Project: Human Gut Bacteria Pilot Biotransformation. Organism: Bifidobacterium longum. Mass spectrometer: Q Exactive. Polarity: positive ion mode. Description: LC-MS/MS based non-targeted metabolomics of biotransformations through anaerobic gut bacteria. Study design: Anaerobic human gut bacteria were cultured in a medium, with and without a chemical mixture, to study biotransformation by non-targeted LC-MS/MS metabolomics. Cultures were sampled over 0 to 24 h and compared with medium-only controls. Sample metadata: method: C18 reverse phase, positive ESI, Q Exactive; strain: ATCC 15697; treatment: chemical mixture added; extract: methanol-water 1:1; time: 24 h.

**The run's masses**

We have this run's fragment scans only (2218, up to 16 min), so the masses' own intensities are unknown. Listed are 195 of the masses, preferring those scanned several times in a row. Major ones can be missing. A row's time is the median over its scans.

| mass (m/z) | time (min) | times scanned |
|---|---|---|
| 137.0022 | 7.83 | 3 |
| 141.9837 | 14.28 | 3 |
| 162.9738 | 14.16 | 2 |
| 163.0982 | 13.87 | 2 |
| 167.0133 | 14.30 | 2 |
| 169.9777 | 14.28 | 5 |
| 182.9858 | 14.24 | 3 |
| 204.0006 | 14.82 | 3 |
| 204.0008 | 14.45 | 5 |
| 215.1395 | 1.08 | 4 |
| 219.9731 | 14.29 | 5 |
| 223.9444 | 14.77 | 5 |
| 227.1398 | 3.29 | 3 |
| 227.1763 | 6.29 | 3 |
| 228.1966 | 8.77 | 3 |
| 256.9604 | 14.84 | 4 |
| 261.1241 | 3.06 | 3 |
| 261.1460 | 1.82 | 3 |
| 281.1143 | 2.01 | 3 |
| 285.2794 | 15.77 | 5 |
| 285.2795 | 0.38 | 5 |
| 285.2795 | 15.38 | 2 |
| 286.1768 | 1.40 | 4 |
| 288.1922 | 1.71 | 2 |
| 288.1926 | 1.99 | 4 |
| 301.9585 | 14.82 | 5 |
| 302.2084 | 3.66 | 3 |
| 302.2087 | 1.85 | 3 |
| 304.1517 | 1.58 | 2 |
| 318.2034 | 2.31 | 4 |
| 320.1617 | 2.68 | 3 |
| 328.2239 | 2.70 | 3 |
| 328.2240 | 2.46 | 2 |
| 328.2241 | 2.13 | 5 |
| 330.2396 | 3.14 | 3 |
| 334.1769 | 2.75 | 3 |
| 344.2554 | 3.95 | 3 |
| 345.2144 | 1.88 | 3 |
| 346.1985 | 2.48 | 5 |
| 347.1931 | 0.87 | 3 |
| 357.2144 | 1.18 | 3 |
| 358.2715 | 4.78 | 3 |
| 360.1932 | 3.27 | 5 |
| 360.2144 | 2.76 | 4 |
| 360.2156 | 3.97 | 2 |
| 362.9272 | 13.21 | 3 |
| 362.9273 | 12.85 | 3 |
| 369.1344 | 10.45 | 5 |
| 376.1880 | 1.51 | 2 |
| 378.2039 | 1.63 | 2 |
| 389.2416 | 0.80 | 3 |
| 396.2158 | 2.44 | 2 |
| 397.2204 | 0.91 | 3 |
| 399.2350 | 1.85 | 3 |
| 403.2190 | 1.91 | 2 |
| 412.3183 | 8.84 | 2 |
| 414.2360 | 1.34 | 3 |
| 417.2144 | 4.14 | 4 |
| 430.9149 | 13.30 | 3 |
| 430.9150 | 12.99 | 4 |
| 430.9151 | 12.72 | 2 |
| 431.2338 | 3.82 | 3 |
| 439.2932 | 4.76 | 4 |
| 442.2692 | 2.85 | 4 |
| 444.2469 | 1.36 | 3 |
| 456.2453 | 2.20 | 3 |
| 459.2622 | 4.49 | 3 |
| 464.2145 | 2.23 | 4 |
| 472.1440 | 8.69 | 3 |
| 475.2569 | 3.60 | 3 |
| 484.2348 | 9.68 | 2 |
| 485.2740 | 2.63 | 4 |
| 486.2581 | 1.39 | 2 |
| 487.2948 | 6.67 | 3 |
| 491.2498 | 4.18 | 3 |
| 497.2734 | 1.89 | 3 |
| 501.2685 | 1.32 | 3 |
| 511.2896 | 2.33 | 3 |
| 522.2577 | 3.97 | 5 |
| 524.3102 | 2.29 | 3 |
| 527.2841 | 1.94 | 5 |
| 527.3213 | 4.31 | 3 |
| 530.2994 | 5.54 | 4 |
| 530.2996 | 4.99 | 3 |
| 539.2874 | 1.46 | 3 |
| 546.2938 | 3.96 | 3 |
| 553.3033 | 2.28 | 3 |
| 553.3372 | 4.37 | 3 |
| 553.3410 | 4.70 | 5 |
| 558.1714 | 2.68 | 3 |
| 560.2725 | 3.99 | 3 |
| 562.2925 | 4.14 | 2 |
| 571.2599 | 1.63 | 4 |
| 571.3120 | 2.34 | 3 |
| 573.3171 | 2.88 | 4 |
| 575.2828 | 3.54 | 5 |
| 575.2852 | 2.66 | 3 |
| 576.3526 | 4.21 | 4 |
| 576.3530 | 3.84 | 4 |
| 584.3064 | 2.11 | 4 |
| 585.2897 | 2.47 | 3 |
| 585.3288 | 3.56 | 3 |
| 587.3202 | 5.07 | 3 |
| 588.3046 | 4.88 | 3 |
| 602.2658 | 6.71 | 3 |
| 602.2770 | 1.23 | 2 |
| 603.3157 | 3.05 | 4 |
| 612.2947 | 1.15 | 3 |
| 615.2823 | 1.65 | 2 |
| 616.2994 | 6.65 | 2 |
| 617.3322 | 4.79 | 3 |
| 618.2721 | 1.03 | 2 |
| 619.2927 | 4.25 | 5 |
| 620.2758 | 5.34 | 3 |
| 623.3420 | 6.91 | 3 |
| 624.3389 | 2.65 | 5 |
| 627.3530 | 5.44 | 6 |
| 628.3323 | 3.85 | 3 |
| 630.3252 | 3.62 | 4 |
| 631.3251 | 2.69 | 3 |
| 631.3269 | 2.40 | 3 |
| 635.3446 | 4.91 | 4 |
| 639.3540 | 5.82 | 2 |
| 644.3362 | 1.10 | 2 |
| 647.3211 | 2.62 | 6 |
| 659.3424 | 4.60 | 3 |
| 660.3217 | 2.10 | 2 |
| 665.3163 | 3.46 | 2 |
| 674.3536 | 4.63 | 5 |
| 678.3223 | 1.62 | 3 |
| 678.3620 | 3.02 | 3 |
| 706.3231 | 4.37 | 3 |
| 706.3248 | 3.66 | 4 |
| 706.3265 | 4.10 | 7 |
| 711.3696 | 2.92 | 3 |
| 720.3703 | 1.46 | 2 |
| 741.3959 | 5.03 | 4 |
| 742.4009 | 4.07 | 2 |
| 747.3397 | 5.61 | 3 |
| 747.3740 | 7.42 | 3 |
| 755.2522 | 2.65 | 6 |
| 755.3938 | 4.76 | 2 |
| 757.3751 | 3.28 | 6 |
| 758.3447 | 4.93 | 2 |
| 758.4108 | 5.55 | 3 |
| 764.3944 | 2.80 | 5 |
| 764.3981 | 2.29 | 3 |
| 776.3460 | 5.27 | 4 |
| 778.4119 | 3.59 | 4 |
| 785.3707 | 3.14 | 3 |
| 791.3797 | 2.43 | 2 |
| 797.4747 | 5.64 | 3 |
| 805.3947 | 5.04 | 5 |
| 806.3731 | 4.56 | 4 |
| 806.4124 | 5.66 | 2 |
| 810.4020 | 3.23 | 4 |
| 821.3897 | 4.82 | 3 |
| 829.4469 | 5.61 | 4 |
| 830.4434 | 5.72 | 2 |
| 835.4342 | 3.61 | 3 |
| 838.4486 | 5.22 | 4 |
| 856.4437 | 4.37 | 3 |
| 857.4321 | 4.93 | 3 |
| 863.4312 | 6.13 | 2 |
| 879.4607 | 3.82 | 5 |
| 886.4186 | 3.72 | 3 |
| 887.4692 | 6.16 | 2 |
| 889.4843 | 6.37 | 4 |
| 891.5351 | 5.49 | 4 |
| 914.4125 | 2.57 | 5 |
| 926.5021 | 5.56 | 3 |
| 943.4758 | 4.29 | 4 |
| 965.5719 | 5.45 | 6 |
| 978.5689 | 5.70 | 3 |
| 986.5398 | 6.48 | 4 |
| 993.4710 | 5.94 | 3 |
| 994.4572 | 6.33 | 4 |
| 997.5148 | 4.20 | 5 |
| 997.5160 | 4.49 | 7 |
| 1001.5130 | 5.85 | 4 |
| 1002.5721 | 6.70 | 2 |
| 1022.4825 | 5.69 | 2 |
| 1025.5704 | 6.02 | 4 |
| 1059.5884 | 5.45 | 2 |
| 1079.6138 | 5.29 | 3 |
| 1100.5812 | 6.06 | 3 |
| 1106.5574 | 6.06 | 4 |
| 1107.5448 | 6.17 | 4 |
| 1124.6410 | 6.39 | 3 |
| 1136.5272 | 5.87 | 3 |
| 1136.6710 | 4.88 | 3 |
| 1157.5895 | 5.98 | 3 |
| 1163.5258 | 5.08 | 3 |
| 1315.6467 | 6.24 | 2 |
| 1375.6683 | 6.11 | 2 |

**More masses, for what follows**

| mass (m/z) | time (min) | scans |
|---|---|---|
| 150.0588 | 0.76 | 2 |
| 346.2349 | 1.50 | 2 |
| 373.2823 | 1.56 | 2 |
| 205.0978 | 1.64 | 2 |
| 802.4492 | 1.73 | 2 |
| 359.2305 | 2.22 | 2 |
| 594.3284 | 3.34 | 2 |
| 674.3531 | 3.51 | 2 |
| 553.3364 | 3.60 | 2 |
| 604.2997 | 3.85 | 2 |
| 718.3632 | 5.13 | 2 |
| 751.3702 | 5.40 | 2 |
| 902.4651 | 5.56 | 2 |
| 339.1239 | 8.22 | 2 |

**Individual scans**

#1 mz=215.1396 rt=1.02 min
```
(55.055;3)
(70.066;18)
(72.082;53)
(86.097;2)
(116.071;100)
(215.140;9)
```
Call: Putatively Valylproline (C10H18N2O3, [M+H]+): CC(C)C(N)C(=O)N1CCCC1C(=O)O.
Assigned peaks:
  215.140: C10H19N2O3+ precursor
  116.071: C5H10NO2+ (*N1CCCC1C(=O)O)
  86.097: C5H12N+ (loss of C5H7NO3)
  72.082: C4H10N+ valine immonium
  70.066: C4H8N+ pyrrolinium (proline/pyrrolidine immonium)
  55.055: C4H7+ (loss of C6H12N2O3)

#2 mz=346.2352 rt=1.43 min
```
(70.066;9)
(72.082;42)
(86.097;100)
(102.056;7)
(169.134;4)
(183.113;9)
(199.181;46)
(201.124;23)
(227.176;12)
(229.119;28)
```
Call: [M+H]+ of C16H31N3O5; a weak lead is Leu-Thr-Ile, CCC(C)C(NC(=O)C(NC(=O)C(N)CC(C)C)C(C)O)C(=O)O or something close to it.
Assigned peaks:
  229.119: C10H17N2O4+ (loss of C6H15NO)
  227.176: C12H23N2O2+ (loss of C4H9NO3)
  201.124: C9H17N2O3+ (loss of C7H15NO2)
  199.181: C11H23N2O+ (loss of C5H9NO4)
  183.113: C9H15N2O2+ (loss of C7H17NO3)
  169.134: C9H17N2O+ (loss of C7H15NO4)
  102.056: C4H8NO2+
  86.097: C5H12N+
  72.082: C4H10N+
  70.066: C4H8N+

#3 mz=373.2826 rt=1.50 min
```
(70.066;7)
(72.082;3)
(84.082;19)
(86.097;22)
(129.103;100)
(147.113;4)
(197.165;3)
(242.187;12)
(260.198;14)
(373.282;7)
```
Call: [M+H]+ of C18H36N4O4; a weak lead is Lys-Ile-Leu, CCC(C)C(NC(=O)C(N)CCCCN)C(=O)NC(CC(C)C)C(=O)O or something close to it.
Assigned peaks:
  373.282: C18H37N4O4+ precursor
  260.198: C12H26N3O3+ (loss of C6H11NO)
  242.187: C12H24N3O2+ (loss of C6H13NO2)
  129.103: C6H13N2O+
  86.097: C5H12N+
  84.082: C5H10N+
  70.066: C4H8N+

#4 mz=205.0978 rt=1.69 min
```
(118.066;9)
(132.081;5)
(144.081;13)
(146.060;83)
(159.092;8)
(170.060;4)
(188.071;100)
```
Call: Putatively Tryptophan (C11H12N2O2, [M+H]+): NC(Cc1c[nH]c2ccccc12)C(=O)O The isomer O=C(O)CNCc1c[nH]c2ccccc12 fits about as well.
Assigned peaks:
  188.071: C11H10NO2+ (loss of NH3)
  170.060: C11H8NO+ (loss of H2O + NH3)
  159.092: C10H11N2+ (loss of CH2O2)
  146.060: C9H8NO+ (loss of C2H5NO)
  144.081: C10H10N+ (loss of CH3NO2)
  132.081: C9H10N+ (loss of C2H3NO2)
  118.066: C8H8N+ (loss of C3H5NO2)

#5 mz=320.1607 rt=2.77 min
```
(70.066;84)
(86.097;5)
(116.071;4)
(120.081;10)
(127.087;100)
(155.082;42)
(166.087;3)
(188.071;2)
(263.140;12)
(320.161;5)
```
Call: [M+H]+ of C16H21N3O4; a weak lead is Gly-Phe-Pro, NCC(=O)NC(Cc1ccccc1)C(=O)N1CCCC1C(=O)O or something close to it.
Assigned peaks:
  320.161: C16H22N3O4+ precursor
  263.140: C14H19N2O3+ (loss of C2H3NO)
  155.082: C7H11N2O2+ (loss of C9H11NO2)
  127.087: C6H11N2O+ (loss of C10H11NO3)
  120.081: C8H10N+
  86.097: C5H12N+
  70.066: C4H8N+
Candidates for C16H21N3O4 [M+H]+, with the chance of each:
  0.34 Gly-Phe-Pro, NCC(=O)NC(Cc1ccccc1)C(=O)N1CCCC1C(=O)O
  0.15 Gly-Pro-Phe, NCC(=O)N1CCCC1C(=O)NC(Cc1ccccc1)C(=O)O
  0.51 something else

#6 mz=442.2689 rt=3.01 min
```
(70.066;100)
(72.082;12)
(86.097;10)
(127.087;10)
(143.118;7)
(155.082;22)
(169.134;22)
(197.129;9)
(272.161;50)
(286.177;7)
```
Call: [M+H]+ of C20H35N5O6; a weak lead is CCC(C)C(N)C(=O)N1CCCC1C(=O)NCC(=O)NC(C(=O)NCC(=O)O)C(C)C or something close to it.
Assigned peaks:
  286.177: C13H24N3O4+ (loss of C7H12N2O2)
  272.161: C12H22N3O4+ (loss of C8H14N2O2)
  197.129: C10H17N2O2+
  169.134: C9H17N2O+
  155.082: C7H11N2O2+
  143.118: C7H15N2O+
  127.087: C6H11N2O+
  86.097: C5H12N+
  72.082: C4H10N+
  70.066: C4H8N+

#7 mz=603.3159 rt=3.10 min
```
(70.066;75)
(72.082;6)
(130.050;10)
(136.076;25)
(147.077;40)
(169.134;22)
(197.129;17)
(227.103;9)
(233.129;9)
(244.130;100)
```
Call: Likely CC(C)C(N)C(=O)N1CCCC1C(=O)NC(Cc1ccc(O)cc1)C(=O)N1CCCC1C(=O)NC(CCC(N)=O)C(=O)O or a close isomer (C29H42N6O8, [M+H]+).
Assigned peaks:
  244.130: C10H18N3O4+
  233.129: C13H17N2O2+
  227.103: C10H15N2O4+
  197.129: C10H17N2O2+
  169.134: C9H17N2O+
  147.077: C5H11N2O3+
  136.076: C8H10NO+
  130.050: C5H8NO3+
  72.082: C4H10N+
  70.066: C4H8N+

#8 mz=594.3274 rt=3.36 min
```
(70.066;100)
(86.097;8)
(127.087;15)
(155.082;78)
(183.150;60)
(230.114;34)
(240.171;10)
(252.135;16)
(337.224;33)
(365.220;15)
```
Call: [M+H]+ of C27H43N7O8; a weak lead is CCC(C)C(NC(=O)C1CCCN1C(=O)CNC(=O)C1CCCN1)C(=O)N1CCCC1C(=O)NC(CC(N)=O)C(=O)O or something close to it.
Assigned peaks:
  252.135: C12H18N3O3+
  240.171: C12H22N3O2+
  230.114: C9H16N3O4+
  183.150: C10H19N2O+
  155.082: C7H11N2O2+
  127.087: C6H11N2O+
  86.097: C5H12N+
  70.066: C4H8N+

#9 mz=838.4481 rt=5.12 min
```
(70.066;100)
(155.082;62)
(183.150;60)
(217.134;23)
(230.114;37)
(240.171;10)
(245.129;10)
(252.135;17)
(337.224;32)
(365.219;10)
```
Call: [M+H]+ of C41H59N9O10; a weak lead is CCC(C)C(NC(=O)C1CCCN1C(=O)CNC(=O)C1CCCN1C(=O)C(Cc1ccccc1)NC(=O)C1CCCN1)C(=O)N1CCCC1C(=O)NC(CC(N)=O)C(=O)O or something close to it.
Assigned peaks:
  252.135: C12H18N3O3+
  245.129: C14H17N2O2+
  240.171: C12H22N3O2+
  230.114: C9H16N3O4+
  217.134: C13H17N2O+
  183.150: C10H19N2O+
  155.082: C7H11N2O2+
  70.066: C4H8N+
Candidates for C41H59N9O10 [M+H]+, with the chance of each:
  0.42 CCC(C)C(NC(=O)C1CCCN1C(=O)CNC(=O)C1CCCN1C(=O)C(Cc1ccccc1)NC(=O)C1CCCN1)C(=O)N1CCCC1C(=O)NC(CC(N)=O)C(=O)O
  0.03 CC(C)CC(NC(=O)C1CCCN1C(=O)CNC(=O)C1CCCN1C(=O)C(Cc1ccccc1)NC(=O)C1CCCN1)C(=O)N1CCCC1C(=O)NC(CC(N)=O)C(=O)O (in silico)
  0.55 something else

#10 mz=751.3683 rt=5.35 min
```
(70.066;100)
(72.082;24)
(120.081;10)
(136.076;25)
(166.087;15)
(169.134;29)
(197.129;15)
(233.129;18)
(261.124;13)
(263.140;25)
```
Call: [M+H]+ of C38H50N6O10; a weak lead is CC(C)C(NC(=O)C1CCCN1C(=O)C(N)Cc1ccc(O)cc1)C(=O)NC(CCC(=O)O)C(=O)N1CCCC1C(=O)NC(Cc1ccccc1)C(=O)O or something close to it.
Assigned peaks:
  263.140: C14H19N2O3+
  261.124: C14H17N2O3+
  233.129: C13H17N2O2+
  197.129: C10H17N2O2+
  169.134: C9H17N2O+
  166.087: C9H12NO2+
  136.076: C8H10NO+
  120.081: C8H10N+
  72.082: C4H10N+
  70.066: C4H8N+

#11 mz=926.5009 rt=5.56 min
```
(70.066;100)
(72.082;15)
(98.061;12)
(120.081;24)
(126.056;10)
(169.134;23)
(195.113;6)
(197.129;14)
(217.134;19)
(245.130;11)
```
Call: [M+H]+ of C45H67N9O12; a weak lead is CCC(C)C(NC(=O)C(Cc1ccccc1)NC(=O)C1CCCN1C(=O)C1CCCN1C(=O)C(N)C(C)C)C(=O)NC(CCC(N)=O)C(=O)N1CCCC1C(=O)NC(CCC(=O)O)C(=O)O or something close to it.
Assigned peaks:
  245.130: C14H17N2O2+
  217.134: C13H17N2O+
  197.129: C10H17N2O2+
  195.113: C10H15N2O2+
  169.134: C9H17N2O+
  126.056: C6H8NO2+
  120.081: C8H10N+
  98.061: C5H8NO+
  72.082: C4H10N+
  70.066: C4H8N+
Candidates for C45H67N9O12 [M+H]+, with the chance of each:
  0.15 CCC(C)C(NC(=O)C(Cc1ccccc1)NC(=O)C1CCCN1C(=O)C1CCCN1C(=O)C(N)C(C)C)C(=O)NC(CCC(N)=O)C(=O)N1CCCC1C(=O)NC(CCC(=O)O)C(=O)O
  0.04 CC(C)CC(NC(=O)C(Cc1ccccc1)NC(=O)C1CCCN1C(=O)C1CCCN1C(=O)C(N)C(C)C)C(=O)NC(CCC(N)=O)C(=O)N1CCCC1C(=O)NC(CCC(=O)O)C(=O)O (in silico)
  0.81 something else

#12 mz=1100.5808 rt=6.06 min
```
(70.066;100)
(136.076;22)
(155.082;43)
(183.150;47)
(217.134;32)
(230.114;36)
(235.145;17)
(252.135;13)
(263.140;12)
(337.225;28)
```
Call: [M+H]+ of C55H77N11O13; a weak lead is CCC(C)C(NC(=O)C1CCCN1C(=O)CNC(=O)C1CCCN1C(=O)C(Cc1ccccc1)NC(=O)C1CCCN1C(=O)C(Cc1ccc(O)cc1)NC(=O)C(N)C(C)C)C(=O)N1CCCC1C(=O)NC(CC(N)=O)C(=O)O or something close to it.
Assigned peaks:
  263.140: C14H19N2O3+
  252.135: C12H18N3O3+
  235.145: C13H19N2O2+
  230.114: C9H16N3O4+
  217.134: C13H17N2O+
  183.150: C10H19N2O+
  155.082: C7H11N2O2+
  136.076: C8H10NO+
  70.066: C4H8N+

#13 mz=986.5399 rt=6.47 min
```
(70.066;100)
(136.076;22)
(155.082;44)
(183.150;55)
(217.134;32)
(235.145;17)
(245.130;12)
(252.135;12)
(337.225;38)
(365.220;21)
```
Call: [M+H]+ of C51H71N9O11; a weak lead is CCC(C)C(NC(=O)C1CCCN1C(=O)CNC(=O)C1CCCN1C(=O)C(Cc1ccccc1)NC(=O)C1CCCN1C(=O)C(Cc1ccc(O)cc1)NC(=O)C(N)C(C)C)C(=O)N1CCCC1C(=O)O or something close to it.
Assigned peaks:
  252.135: C12H18N3O3+
  245.130: C14H17N2O2+
  235.145: C13H19N2O2+
  217.134: C13H17N2O+
  183.150: C10H19N2O+
  155.082: C7H11N2O2+
  136.076: C8H10NO+
  70.066: C4H8N+
Candidates for C51H71N9O11 [M+H]+, with the chance of each:
  0.35 CCC(C)C(NC(=O)C1CCCN1C(=O)CNC(=O)C1CCCN1C(=O)C(Cc1ccccc1)NC(=O)C1CCCN1C(=O)C(Cc1ccc(O)cc1)NC(=O)C(N)C(C)C)C(=O)N1CCCC1C(=O)O
  0.65 something else

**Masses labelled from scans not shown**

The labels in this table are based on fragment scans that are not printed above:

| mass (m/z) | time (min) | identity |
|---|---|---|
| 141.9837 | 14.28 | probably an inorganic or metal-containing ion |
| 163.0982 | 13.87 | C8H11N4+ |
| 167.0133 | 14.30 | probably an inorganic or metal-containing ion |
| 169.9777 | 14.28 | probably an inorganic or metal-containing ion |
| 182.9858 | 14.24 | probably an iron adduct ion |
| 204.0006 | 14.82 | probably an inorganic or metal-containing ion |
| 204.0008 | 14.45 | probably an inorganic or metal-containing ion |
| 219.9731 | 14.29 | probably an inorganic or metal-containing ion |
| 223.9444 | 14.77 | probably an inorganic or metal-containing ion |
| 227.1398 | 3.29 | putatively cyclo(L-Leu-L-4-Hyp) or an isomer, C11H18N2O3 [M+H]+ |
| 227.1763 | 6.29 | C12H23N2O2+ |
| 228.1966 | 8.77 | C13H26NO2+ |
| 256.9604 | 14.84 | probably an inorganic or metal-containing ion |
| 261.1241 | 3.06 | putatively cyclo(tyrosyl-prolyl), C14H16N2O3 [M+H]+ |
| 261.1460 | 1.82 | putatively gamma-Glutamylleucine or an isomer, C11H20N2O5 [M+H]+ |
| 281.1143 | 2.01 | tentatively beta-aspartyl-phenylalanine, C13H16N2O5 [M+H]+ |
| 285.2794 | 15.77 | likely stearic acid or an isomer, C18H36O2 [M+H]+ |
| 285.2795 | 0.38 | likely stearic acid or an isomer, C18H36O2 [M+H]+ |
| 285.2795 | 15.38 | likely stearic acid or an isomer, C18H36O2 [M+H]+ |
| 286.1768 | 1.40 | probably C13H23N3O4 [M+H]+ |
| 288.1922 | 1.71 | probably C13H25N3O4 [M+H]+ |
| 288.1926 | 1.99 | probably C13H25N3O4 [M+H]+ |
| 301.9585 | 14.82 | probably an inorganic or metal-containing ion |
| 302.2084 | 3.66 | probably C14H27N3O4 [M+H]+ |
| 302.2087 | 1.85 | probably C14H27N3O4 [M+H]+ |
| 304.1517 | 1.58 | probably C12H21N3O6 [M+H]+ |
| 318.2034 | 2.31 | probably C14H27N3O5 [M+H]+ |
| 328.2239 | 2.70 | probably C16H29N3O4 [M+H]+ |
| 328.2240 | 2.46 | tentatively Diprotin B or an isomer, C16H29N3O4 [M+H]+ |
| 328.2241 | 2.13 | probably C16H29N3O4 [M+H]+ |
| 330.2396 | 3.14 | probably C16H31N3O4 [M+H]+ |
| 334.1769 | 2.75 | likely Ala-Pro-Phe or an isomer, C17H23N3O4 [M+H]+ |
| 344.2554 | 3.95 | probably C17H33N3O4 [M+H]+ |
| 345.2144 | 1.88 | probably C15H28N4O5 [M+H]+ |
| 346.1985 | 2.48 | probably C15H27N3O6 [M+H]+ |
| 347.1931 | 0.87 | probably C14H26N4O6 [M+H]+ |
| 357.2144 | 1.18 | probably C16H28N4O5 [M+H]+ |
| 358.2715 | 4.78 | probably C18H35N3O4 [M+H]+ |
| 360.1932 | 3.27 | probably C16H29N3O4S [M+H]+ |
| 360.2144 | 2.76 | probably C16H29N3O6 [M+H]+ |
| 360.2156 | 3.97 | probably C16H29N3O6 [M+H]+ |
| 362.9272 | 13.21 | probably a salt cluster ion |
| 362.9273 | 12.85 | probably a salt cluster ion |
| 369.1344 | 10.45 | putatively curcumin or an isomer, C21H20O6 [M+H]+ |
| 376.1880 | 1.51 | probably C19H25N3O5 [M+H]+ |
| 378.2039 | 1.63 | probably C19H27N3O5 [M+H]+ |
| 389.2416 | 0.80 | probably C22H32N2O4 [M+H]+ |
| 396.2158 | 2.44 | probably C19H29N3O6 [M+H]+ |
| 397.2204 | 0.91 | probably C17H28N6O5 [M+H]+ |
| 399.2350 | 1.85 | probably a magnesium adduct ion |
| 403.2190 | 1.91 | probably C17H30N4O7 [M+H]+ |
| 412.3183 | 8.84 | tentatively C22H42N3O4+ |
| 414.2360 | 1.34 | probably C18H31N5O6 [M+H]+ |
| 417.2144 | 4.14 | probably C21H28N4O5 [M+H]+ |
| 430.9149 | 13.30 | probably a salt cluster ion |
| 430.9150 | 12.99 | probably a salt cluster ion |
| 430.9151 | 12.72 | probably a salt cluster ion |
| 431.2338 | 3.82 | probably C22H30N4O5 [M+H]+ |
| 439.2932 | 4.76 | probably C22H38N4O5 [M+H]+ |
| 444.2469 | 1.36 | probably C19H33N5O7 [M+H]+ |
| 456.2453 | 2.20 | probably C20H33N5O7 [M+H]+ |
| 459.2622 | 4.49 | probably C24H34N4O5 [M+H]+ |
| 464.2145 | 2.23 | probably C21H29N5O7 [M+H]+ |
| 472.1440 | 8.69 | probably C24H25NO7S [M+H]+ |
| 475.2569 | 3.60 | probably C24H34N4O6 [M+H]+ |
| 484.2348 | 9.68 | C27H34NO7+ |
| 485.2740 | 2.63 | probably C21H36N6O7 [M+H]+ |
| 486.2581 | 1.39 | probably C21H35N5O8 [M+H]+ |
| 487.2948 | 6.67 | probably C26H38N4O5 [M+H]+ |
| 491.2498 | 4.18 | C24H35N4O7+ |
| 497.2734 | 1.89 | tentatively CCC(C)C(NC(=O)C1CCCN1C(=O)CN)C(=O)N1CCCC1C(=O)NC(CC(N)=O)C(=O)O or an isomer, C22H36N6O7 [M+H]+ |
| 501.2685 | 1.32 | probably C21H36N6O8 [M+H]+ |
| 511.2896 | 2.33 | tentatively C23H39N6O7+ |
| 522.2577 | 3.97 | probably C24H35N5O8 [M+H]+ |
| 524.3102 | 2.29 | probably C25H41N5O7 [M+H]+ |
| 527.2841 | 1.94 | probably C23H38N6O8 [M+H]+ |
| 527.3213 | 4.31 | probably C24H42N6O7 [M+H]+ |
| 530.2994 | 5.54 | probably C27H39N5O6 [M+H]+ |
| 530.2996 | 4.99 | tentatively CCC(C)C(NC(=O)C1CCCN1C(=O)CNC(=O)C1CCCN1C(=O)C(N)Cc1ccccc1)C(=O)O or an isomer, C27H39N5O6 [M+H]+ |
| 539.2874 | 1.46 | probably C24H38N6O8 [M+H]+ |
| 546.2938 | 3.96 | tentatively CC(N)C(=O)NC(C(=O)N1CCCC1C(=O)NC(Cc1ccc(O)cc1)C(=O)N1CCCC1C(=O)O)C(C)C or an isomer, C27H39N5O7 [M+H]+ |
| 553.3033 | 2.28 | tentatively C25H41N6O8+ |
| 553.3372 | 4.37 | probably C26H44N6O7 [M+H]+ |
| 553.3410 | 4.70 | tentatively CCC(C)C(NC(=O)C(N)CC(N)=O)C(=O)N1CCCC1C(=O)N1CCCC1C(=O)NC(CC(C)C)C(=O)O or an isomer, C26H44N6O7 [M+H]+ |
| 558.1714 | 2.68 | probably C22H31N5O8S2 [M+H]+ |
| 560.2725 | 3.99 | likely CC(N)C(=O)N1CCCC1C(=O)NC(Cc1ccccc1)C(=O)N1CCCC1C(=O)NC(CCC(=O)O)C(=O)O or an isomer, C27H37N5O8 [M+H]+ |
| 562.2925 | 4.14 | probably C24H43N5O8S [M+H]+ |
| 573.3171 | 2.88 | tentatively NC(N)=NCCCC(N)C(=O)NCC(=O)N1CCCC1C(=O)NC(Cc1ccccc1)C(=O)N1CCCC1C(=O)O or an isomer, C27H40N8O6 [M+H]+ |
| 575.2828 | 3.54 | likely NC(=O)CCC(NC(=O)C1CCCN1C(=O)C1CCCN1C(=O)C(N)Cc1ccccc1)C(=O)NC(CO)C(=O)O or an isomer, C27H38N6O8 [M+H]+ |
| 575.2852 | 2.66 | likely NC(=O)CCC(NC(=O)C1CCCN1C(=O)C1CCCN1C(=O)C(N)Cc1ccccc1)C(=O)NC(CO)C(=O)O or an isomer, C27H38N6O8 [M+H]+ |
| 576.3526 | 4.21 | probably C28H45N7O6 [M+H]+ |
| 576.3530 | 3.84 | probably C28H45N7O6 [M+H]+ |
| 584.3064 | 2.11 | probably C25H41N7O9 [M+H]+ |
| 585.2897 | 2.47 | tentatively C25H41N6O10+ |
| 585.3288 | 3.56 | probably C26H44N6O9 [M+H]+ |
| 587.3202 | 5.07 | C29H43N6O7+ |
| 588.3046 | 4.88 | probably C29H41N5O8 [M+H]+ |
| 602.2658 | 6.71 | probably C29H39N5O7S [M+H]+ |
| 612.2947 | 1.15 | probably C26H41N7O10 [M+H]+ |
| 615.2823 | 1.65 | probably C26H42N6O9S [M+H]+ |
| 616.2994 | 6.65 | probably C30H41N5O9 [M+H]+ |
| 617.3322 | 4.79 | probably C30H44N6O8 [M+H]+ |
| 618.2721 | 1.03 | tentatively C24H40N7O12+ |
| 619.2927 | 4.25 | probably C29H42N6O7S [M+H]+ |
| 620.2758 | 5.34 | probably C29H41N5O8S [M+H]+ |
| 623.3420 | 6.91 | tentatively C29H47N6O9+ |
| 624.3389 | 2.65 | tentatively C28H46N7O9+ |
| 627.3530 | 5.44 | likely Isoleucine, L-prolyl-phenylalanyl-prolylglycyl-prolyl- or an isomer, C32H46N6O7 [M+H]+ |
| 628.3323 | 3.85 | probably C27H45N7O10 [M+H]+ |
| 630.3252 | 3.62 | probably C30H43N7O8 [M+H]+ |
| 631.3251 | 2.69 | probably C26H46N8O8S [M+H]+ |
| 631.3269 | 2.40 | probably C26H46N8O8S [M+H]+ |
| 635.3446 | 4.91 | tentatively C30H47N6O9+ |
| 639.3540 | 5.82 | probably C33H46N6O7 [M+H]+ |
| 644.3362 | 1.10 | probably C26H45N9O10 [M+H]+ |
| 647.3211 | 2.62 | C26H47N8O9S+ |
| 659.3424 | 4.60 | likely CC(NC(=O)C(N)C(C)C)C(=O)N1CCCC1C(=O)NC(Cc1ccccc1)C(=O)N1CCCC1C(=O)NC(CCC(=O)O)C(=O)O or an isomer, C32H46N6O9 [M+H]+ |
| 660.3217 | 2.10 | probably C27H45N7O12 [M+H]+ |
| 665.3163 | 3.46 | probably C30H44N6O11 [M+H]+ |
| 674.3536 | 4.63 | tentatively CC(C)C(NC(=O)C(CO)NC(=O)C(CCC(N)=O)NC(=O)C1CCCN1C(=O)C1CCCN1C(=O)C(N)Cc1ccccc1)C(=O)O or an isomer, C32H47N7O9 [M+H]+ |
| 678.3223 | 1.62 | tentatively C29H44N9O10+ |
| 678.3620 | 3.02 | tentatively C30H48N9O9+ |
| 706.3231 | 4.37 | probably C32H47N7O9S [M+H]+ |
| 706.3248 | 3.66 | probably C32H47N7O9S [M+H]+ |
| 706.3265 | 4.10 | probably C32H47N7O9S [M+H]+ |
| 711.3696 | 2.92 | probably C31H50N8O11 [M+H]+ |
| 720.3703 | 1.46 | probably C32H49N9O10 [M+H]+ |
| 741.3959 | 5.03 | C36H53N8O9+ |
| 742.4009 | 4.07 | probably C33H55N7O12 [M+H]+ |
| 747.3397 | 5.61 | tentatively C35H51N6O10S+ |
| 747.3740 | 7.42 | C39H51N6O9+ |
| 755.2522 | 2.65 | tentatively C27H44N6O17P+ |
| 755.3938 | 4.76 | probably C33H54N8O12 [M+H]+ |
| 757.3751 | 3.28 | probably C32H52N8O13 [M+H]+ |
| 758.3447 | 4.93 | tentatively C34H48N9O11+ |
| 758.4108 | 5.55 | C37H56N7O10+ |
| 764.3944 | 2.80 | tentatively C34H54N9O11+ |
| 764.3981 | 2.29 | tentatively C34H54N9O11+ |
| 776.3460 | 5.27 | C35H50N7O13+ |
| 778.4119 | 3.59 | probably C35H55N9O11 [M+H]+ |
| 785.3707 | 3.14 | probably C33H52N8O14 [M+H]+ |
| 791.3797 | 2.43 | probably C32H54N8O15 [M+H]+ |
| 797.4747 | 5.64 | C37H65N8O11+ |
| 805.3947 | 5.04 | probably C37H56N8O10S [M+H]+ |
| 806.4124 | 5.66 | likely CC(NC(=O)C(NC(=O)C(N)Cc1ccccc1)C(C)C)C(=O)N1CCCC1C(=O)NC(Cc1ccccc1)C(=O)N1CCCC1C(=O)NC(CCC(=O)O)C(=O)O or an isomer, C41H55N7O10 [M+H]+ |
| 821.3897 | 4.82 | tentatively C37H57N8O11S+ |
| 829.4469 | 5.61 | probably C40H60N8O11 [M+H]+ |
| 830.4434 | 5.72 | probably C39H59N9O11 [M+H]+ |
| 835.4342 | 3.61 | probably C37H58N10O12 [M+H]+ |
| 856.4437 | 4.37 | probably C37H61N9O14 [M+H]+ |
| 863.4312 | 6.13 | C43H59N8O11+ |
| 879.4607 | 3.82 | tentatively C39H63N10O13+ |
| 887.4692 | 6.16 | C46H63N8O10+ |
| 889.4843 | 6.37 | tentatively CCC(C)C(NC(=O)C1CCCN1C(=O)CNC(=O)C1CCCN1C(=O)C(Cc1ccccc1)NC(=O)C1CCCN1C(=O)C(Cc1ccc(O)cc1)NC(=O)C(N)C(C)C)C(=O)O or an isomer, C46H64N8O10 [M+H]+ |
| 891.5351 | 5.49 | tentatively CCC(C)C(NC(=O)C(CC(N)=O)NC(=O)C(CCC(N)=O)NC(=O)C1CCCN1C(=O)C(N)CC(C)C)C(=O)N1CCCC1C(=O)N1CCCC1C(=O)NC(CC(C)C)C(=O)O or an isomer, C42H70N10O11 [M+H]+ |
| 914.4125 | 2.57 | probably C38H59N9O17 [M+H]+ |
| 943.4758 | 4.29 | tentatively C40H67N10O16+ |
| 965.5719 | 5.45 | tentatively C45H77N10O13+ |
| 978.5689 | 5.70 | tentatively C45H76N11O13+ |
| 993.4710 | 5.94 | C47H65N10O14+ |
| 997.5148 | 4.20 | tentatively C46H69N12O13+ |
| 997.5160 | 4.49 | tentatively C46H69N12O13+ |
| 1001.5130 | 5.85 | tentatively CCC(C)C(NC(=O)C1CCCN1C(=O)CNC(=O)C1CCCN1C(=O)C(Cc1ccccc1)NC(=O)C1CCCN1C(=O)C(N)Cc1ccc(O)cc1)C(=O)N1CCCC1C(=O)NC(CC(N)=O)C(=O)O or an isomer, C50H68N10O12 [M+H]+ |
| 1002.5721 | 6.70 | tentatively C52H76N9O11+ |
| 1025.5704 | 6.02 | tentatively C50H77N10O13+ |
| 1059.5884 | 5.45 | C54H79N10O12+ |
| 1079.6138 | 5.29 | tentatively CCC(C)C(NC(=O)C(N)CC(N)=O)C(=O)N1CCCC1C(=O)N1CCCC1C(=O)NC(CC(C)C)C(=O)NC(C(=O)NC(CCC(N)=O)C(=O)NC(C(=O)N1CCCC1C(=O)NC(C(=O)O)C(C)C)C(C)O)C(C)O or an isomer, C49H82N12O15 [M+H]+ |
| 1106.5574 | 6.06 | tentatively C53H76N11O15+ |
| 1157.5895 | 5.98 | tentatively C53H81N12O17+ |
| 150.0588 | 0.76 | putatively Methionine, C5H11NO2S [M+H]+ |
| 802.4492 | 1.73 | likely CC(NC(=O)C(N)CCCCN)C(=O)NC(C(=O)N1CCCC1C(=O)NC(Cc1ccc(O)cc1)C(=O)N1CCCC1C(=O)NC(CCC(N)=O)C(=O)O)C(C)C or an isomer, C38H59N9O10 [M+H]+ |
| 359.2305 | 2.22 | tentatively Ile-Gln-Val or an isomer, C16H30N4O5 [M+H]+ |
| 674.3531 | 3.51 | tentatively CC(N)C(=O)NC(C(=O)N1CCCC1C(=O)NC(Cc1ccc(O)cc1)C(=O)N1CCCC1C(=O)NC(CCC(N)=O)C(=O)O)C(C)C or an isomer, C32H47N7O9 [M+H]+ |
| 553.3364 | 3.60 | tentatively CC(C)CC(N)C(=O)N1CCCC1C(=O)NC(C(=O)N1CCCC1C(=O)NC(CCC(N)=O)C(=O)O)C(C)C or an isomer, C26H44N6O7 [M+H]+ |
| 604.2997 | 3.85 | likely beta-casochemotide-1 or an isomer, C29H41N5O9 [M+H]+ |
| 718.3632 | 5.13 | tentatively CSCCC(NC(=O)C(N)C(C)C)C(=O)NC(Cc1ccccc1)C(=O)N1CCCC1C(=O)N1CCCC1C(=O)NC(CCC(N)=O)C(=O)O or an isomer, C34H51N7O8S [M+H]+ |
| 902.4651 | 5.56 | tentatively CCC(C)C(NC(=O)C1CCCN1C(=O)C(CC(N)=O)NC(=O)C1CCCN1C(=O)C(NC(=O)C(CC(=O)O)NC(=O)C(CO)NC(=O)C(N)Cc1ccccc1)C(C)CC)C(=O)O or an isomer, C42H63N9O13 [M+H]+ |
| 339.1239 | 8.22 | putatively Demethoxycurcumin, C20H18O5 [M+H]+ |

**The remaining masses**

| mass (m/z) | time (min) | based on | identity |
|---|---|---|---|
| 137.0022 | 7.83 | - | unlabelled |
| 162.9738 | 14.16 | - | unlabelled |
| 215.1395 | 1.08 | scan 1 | putatively Valylproline, C10H18N2O3 [M+H]+ |
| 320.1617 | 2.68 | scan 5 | tentatively Gly-Phe-Pro or an isomer, C16H21N3O4 [M+H]+ |
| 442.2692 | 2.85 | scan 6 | tentatively CCC(C)C(N)C(=O)N1CCCC1C(=O)NCC(=O)NC(C(=O)NCC(=O)O)C(C)C or an isomer, C20H35N5O6 [M+H]+ |
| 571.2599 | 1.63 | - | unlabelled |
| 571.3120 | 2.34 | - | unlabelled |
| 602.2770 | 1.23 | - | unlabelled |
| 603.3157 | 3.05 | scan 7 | likely CC(C)C(N)C(=O)N1CCCC1C(=O)NC(Cc1ccc(O)cc1)C(=O)N1CCCC1C(=O)NC(CCC(N)=O)C(=O)O or an isomer, C29H42N6O8 [M+H]+ |
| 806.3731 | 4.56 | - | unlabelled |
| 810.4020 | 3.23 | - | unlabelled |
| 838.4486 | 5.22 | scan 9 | tentatively CCC(C)C(NC(=O)C1CCCN1C(=O)CNC(=O)C1CCCN1C(=O)C(Cc1ccccc1)NC(=O)C1CCCN1)C(=O)N1CCCC1C(=O)NC(CC(N)=O)C(=O)O or an isomer, C41H59N9O10 [M+H]+ |
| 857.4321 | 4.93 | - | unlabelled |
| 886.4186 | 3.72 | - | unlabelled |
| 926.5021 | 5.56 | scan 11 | tentatively CCC(C)C(NC(=O)C(Cc1ccccc1)NC(=O)C1CCCN1C(=O)C1CCCN1C(=O)C(N)C(C)C)C(=O)NC(CCC(N)=O)C(=O)N1CCCC1C(=O)NC(CCC(=O)O)C(=O)O or an isomer, C45H67N9O12 [M+H]+ |
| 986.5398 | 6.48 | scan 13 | tentatively CCC(C)C(NC(=O)C1CCCN1C(=O)CNC(=O)C1CCCN1C(=O)C(Cc1ccccc1)NC(=O)C1CCCN1C(=O)C(Cc1ccc(O)cc1)NC(=O)C(N)C(C)C)C(=O)N1CCCC1C(=O)O or an isomer, C51H71N9O11 [M+H]+ |
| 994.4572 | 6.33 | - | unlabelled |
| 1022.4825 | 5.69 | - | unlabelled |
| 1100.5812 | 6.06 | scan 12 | tentatively CCC(C)C(NC(=O)C1CCCN1C(=O)CNC(=O)C1CCCN1C(=O)C(Cc1ccccc1)NC(=O)C1CCCN1C(=O)C(Cc1ccc(O)cc1)NC(=O)C(N)C(C)C)C(=O)N1CCCC1C(=O)NC(CC(N)=O)C(=O)O or an isomer, C55H77N11O13 [M+H]+ |
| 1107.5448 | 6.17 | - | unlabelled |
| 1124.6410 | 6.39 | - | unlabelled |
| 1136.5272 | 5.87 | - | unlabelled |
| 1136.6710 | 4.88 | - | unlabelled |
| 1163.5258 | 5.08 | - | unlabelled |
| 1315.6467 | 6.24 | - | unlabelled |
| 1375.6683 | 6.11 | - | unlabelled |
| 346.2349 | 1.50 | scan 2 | tentatively Leu-Thr-Ile or an isomer, C16H31N3O5 [M+H]+ |
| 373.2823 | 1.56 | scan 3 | tentatively Lys-Ile-Leu or an isomer, C18H36N4O4 [M+H]+ |
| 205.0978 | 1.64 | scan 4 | putatively Tryptophan or an isomer, C11H12N2O2 [M+H]+ |
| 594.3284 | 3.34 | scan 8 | tentatively CCC(C)C(NC(=O)C1CCCN1C(=O)CNC(=O)C1CCCN1)C(=O)N1CCCC1C(=O)NC(CC(N)=O)C(=O)O or an isomer, C27H43N7O8 [M+H]+ |
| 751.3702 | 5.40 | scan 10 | tentatively CC(C)C(NC(=O)C1CCCN1C(=O)C(N)Cc1ccc(O)cc1)C(=O)NC(CCC(=O)O)C(=O)N1CCCC1C(=O)NC(Cc1ccccc1)C(=O)O or an isomer, C38H50N6O10 [M+H]+ |

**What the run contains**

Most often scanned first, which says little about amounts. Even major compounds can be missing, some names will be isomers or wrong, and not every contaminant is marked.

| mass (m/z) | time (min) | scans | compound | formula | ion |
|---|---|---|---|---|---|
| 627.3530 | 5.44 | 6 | likely Isoleucine, L-prolyl-phenylalanyl-prolylglycyl-prolyl- or an isomer | C32H46N6O7 | [M+H]+ |
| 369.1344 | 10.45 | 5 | putatively curcumin or an isomer | C21H20O6 | [M+H]+ |
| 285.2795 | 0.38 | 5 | likely stearic acid or an isomer | C18H36O2 | [M+H]+ |
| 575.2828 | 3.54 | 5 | likely NC(=O)CCC(NC(=O)C1CCCN1C(=O)C1CCCN1C(=O)C(N)Cc1ccccc1)C(=O)NC(CO)C(=O)O or an isomer | C27H38N6O8 | [M+H]+ |
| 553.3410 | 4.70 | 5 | tentatively CCC(C)C(NC(=O)C(N)CC(N)=O)C(=O)N1CCCC1C(=O)N1CCCC1C(=O)NC(CC(C)C)C(=O)O or an isomer | C26H44N6O7 | [M+H]+ |
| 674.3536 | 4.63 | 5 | tentatively CC(C)C(NC(=O)C(CO)NC(=O)C(CCC(N)=O)NC(=O)C1CCCN1C(=O)C1CCCN1C(=O)C(N)Cc1ccccc1)C(=O)O or an isomer | C32H47N7O9 | [M+H]+ |
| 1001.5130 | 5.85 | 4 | tentatively CCC(C)C(NC(=O)C1CCCN1C(=O)CNC(=O)C1CCCN1C(=O)C(Cc1ccccc1)NC(=O)C1CCCN1C(=O)C(N)Cc1ccc(O)cc1)C(=O)N1CCCC1C(=O)NC(CC(N)=O)C(=O)O or an isomer | C50H68N10O12 | [M+H]+ |
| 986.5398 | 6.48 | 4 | tentatively CCC(C)C(NC(=O)C1CCCN1C(=O)CNC(=O)C1CCCN1C(=O)C(Cc1ccccc1)NC(=O)C1CCCN1C(=O)C(Cc1ccc(O)cc1)NC(=O)C(N)C(C)C)C(=O)N1CCCC1C(=O)O or an isomer | C51H71N9O11 | [M+H]+ |
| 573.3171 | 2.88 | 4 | tentatively NC(N)=NCCCC(N)C(=O)NCC(=O)N1CCCC1C(=O)NC(Cc1ccccc1)C(=O)N1CCCC1C(=O)O or an isomer | C27H40N8O6 | [M+H]+ |
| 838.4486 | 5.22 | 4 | tentatively CCC(C)C(NC(=O)C1CCCN1C(=O)CNC(=O)C1CCCN1C(=O)C(Cc1ccccc1)NC(=O)C1CCCN1)C(=O)N1CCCC1C(=O)NC(CC(N)=O)C(=O)O or an isomer | C41H59N9O10 | [M+H]+ |
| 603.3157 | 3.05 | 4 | likely CC(C)C(N)C(=O)N1CCCC1C(=O)NC(Cc1ccc(O)cc1)C(=O)N1CCCC1C(=O)NC(CCC(N)=O)C(=O)O or an isomer | C29H42N6O8 | [M+H]+ |
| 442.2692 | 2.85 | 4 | tentatively CCC(C)C(N)C(=O)N1CCCC1C(=O)NCC(=O)NC(C(=O)NCC(=O)O)C(C)C or an isomer | C20H35N5O6 | [M+H]+ |
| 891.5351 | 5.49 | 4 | tentatively CCC(C)C(NC(=O)C(CC(N)=O)NC(=O)C(CCC(N)=O)NC(=O)C1CCCN1C(=O)C(N)CC(C)C)C(=O)N1CCCC1C(=O)N1CCCC1C(=O)NC(CC(C)C)C(=O)O or an isomer | C42H70N10O11 | [M+H]+ |
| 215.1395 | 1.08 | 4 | putatively Valylproline | C10H18N2O3 | [M+H]+ |
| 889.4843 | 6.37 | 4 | tentatively CCC(C)C(NC(=O)C1CCCN1C(=O)CNC(=O)C1CCCN1C(=O)C(Cc1ccccc1)NC(=O)C1CCCN1C(=O)C(Cc1ccc(O)cc1)NC(=O)C(N)C(C)C)C(=O)O or an isomer | C46H64N8O10 | [M+H]+ |
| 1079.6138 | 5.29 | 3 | tentatively CCC(C)C(NC(=O)C(N)CC(N)=O)C(=O)N1CCCC1C(=O)N1CCCC1C(=O)NC(CC(C)C)C(=O)NC(C(=O)NC(CCC(N)=O)C(=O)NC(C(=O)N1CCCC1C(=O)NC(C(=O)O)C(C)C)C(C)O)C(C)O or an isomer | C49H82N12O15 | [M+H]+ |
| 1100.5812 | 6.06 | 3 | tentatively CCC(C)C(NC(=O)C1CCCN1C(=O)CNC(=O)C1CCCN1C(=O)C(Cc1ccccc1)NC(=O)C1CCCN1C(=O)C(Cc1ccc(O)cc1)NC(=O)C(N)C(C)C)C(=O)N1CCCC1C(=O)NC(CC(N)=O)C(=O)O or an isomer | C55H77N11O13 | [M+H]+ |
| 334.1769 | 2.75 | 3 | likely Ala-Pro-Phe or an isomer | C17H23N3O4 | [M+H]+ |
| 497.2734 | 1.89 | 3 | tentatively CCC(C)C(NC(=O)C1CCCN1C(=O)CN)C(=O)N1CCCC1C(=O)NC(CC(N)=O)C(=O)O or an isomer | C22H36N6O7 | [M+H]+ |
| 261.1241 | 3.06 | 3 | putatively cyclo(tyrosyl-prolyl) | C14H16N2O3 | [M+H]+ |
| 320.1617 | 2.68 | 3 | tentatively Gly-Phe-Pro or an isomer | C16H21N3O4 | [M+H]+ |
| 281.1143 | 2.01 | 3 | tentatively beta-aspartyl-phenylalanine | C13H16N2O5 | [M+H]+ |
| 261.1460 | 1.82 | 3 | putatively gamma-Glutamylleucine or an isomer | C11H20N2O5 | [M+H]+ |
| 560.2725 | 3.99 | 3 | likely CC(N)C(=O)N1CCCC1C(=O)NC(Cc1ccccc1)C(=O)N1CCCC1C(=O)NC(CCC(=O)O)C(=O)O or an isomer | C27H37N5O8 | [M+H]+ |
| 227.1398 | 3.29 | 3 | putatively cyclo(L-Leu-L-4-Hyp) or an isomer | C11H18N2O3 | [M+H]+ |
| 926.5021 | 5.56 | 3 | tentatively CCC(C)C(NC(=O)C(Cc1ccccc1)NC(=O)C1CCCN1C(=O)C1CCCN1C(=O)C(N)C(C)C)C(=O)NC(CCC(N)=O)C(=O)N1CCCC1C(=O)NC(CCC(=O)O)C(=O)O or an isomer | C45H67N9O12 | [M+H]+ |
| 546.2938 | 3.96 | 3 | tentatively CC(N)C(=O)NC(C(=O)N1CCCC1C(=O)NC(Cc1ccc(O)cc1)C(=O)N1CCCC1C(=O)O)C(C)C or an isomer | C27H39N5O7 | [M+H]+ |
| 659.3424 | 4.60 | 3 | likely CC(NC(=O)C(N)C(C)C)C(=O)N1CCCC1C(=O)NC(Cc1ccccc1)C(=O)N1CCCC1C(=O)NC(CCC(=O)O)C(=O)O or an isomer | C32H46N6O9 | [M+H]+ |
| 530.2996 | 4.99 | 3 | tentatively CCC(C)C(NC(=O)C1CCCN1C(=O)CNC(=O)C1CCCN1C(=O)C(N)Cc1ccccc1)C(=O)O or an isomer | C27H39N5O6 | [M+H]+ |
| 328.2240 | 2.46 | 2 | tentatively Diprotin B or an isomer | C16H29N3O4 | [M+H]+ |
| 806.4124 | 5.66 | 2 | likely CC(NC(=O)C(NC(=O)C(N)Cc1ccccc1)C(C)C)C(=O)N1CCCC1C(=O)NC(Cc1ccccc1)C(=O)N1CCCC1C(=O)NC(CCC(=O)O)C(=O)O or an isomer | C41H55N7O10 | [M+H]+ |
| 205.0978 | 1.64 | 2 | putatively Tryptophan or an isomer | C11H12N2O2 | [M+H]+ |
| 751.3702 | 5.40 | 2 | tentatively CC(C)C(NC(=O)C1CCCN1C(=O)C(N)Cc1ccc(O)cc1)C(=O)NC(CCC(=O)O)C(=O)N1CCCC1C(=O)NC(Cc1ccccc1)C(=O)O or an isomer | C38H50N6O10 | [M+H]+ |
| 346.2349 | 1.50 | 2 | tentatively Leu-Thr-Ile or an isomer | C16H31N3O5 | [M+H]+ |
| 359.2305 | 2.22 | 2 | tentatively Ile-Gln-Val or an isomer | C16H30N4O5 | [M+H]+ |
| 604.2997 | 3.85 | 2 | likely beta-casochemotide-1 or an isomer | C29H41N5O9 | [M+H]+ |
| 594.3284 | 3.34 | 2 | tentatively CCC(C)C(NC(=O)C1CCCN1C(=O)CNC(=O)C1CCCN1)C(=O)N1CCCC1C(=O)NC(CC(N)=O)C(=O)O or an isomer | C27H43N7O8 | [M+H]+ |
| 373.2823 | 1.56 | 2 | tentatively Lys-Ile-Leu or an isomer | C18H36N4O4 | [M+H]+ |
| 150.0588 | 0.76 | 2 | putatively Methionine | C5H11NO2S | [M+H]+ |
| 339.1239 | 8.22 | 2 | putatively Demethoxycurcumin | C20H18O5 | [M+H]+ |
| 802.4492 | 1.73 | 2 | likely CC(NC(=O)C(N)CCCCN)C(=O)NC(C(=O)N1CCCC1C(=O)NC(Cc1ccc(O)cc1)C(=O)N1CCCC1C(=O)NC(CCC(N)=O)C(=O)O)C(C)C or an isomer | C38H59N9O10 | [M+H]+ |
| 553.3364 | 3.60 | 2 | tentatively CC(C)CC(N)C(=O)N1CCCC1C(=O)NC(C(=O)N1CCCC1C(=O)NC(CCC(N)=O)C(=O)O)C(C)C or an isomer | C26H44N6O7 | [M+H]+ |
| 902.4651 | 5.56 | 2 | tentatively CCC(C)C(NC(=O)C1CCCN1C(=O)C(CC(N)=O)NC(=O)C1CCCN1C(=O)C(NC(=O)C(CC(=O)O)NC(=O)C(CO)NC(=O)C(N)Cc1ccccc1)C(C)CC)C(=O)O or an isomer | C42H63N9O13 | [M+H]+ |
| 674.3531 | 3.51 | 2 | tentatively CC(N)C(=O)NC(C(=O)N1CCCC1C(=O)NC(Cc1ccc(O)cc1)C(=O)N1CCCC1C(=O)NC(CCC(N)=O)C(=O)O)C(C)C or an isomer | C32H47N7O9 | [M+H]+ |
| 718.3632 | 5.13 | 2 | tentatively CSCCC(NC(=O)C(N)C(C)C)C(=O)NC(Cc1ccccc1)C(=O)N1CCCC1C(=O)N1CCCC1C(=O)NC(CCC(N)=O)C(=O)O or an isomer | C34H51N7O8S | [M+H]+ |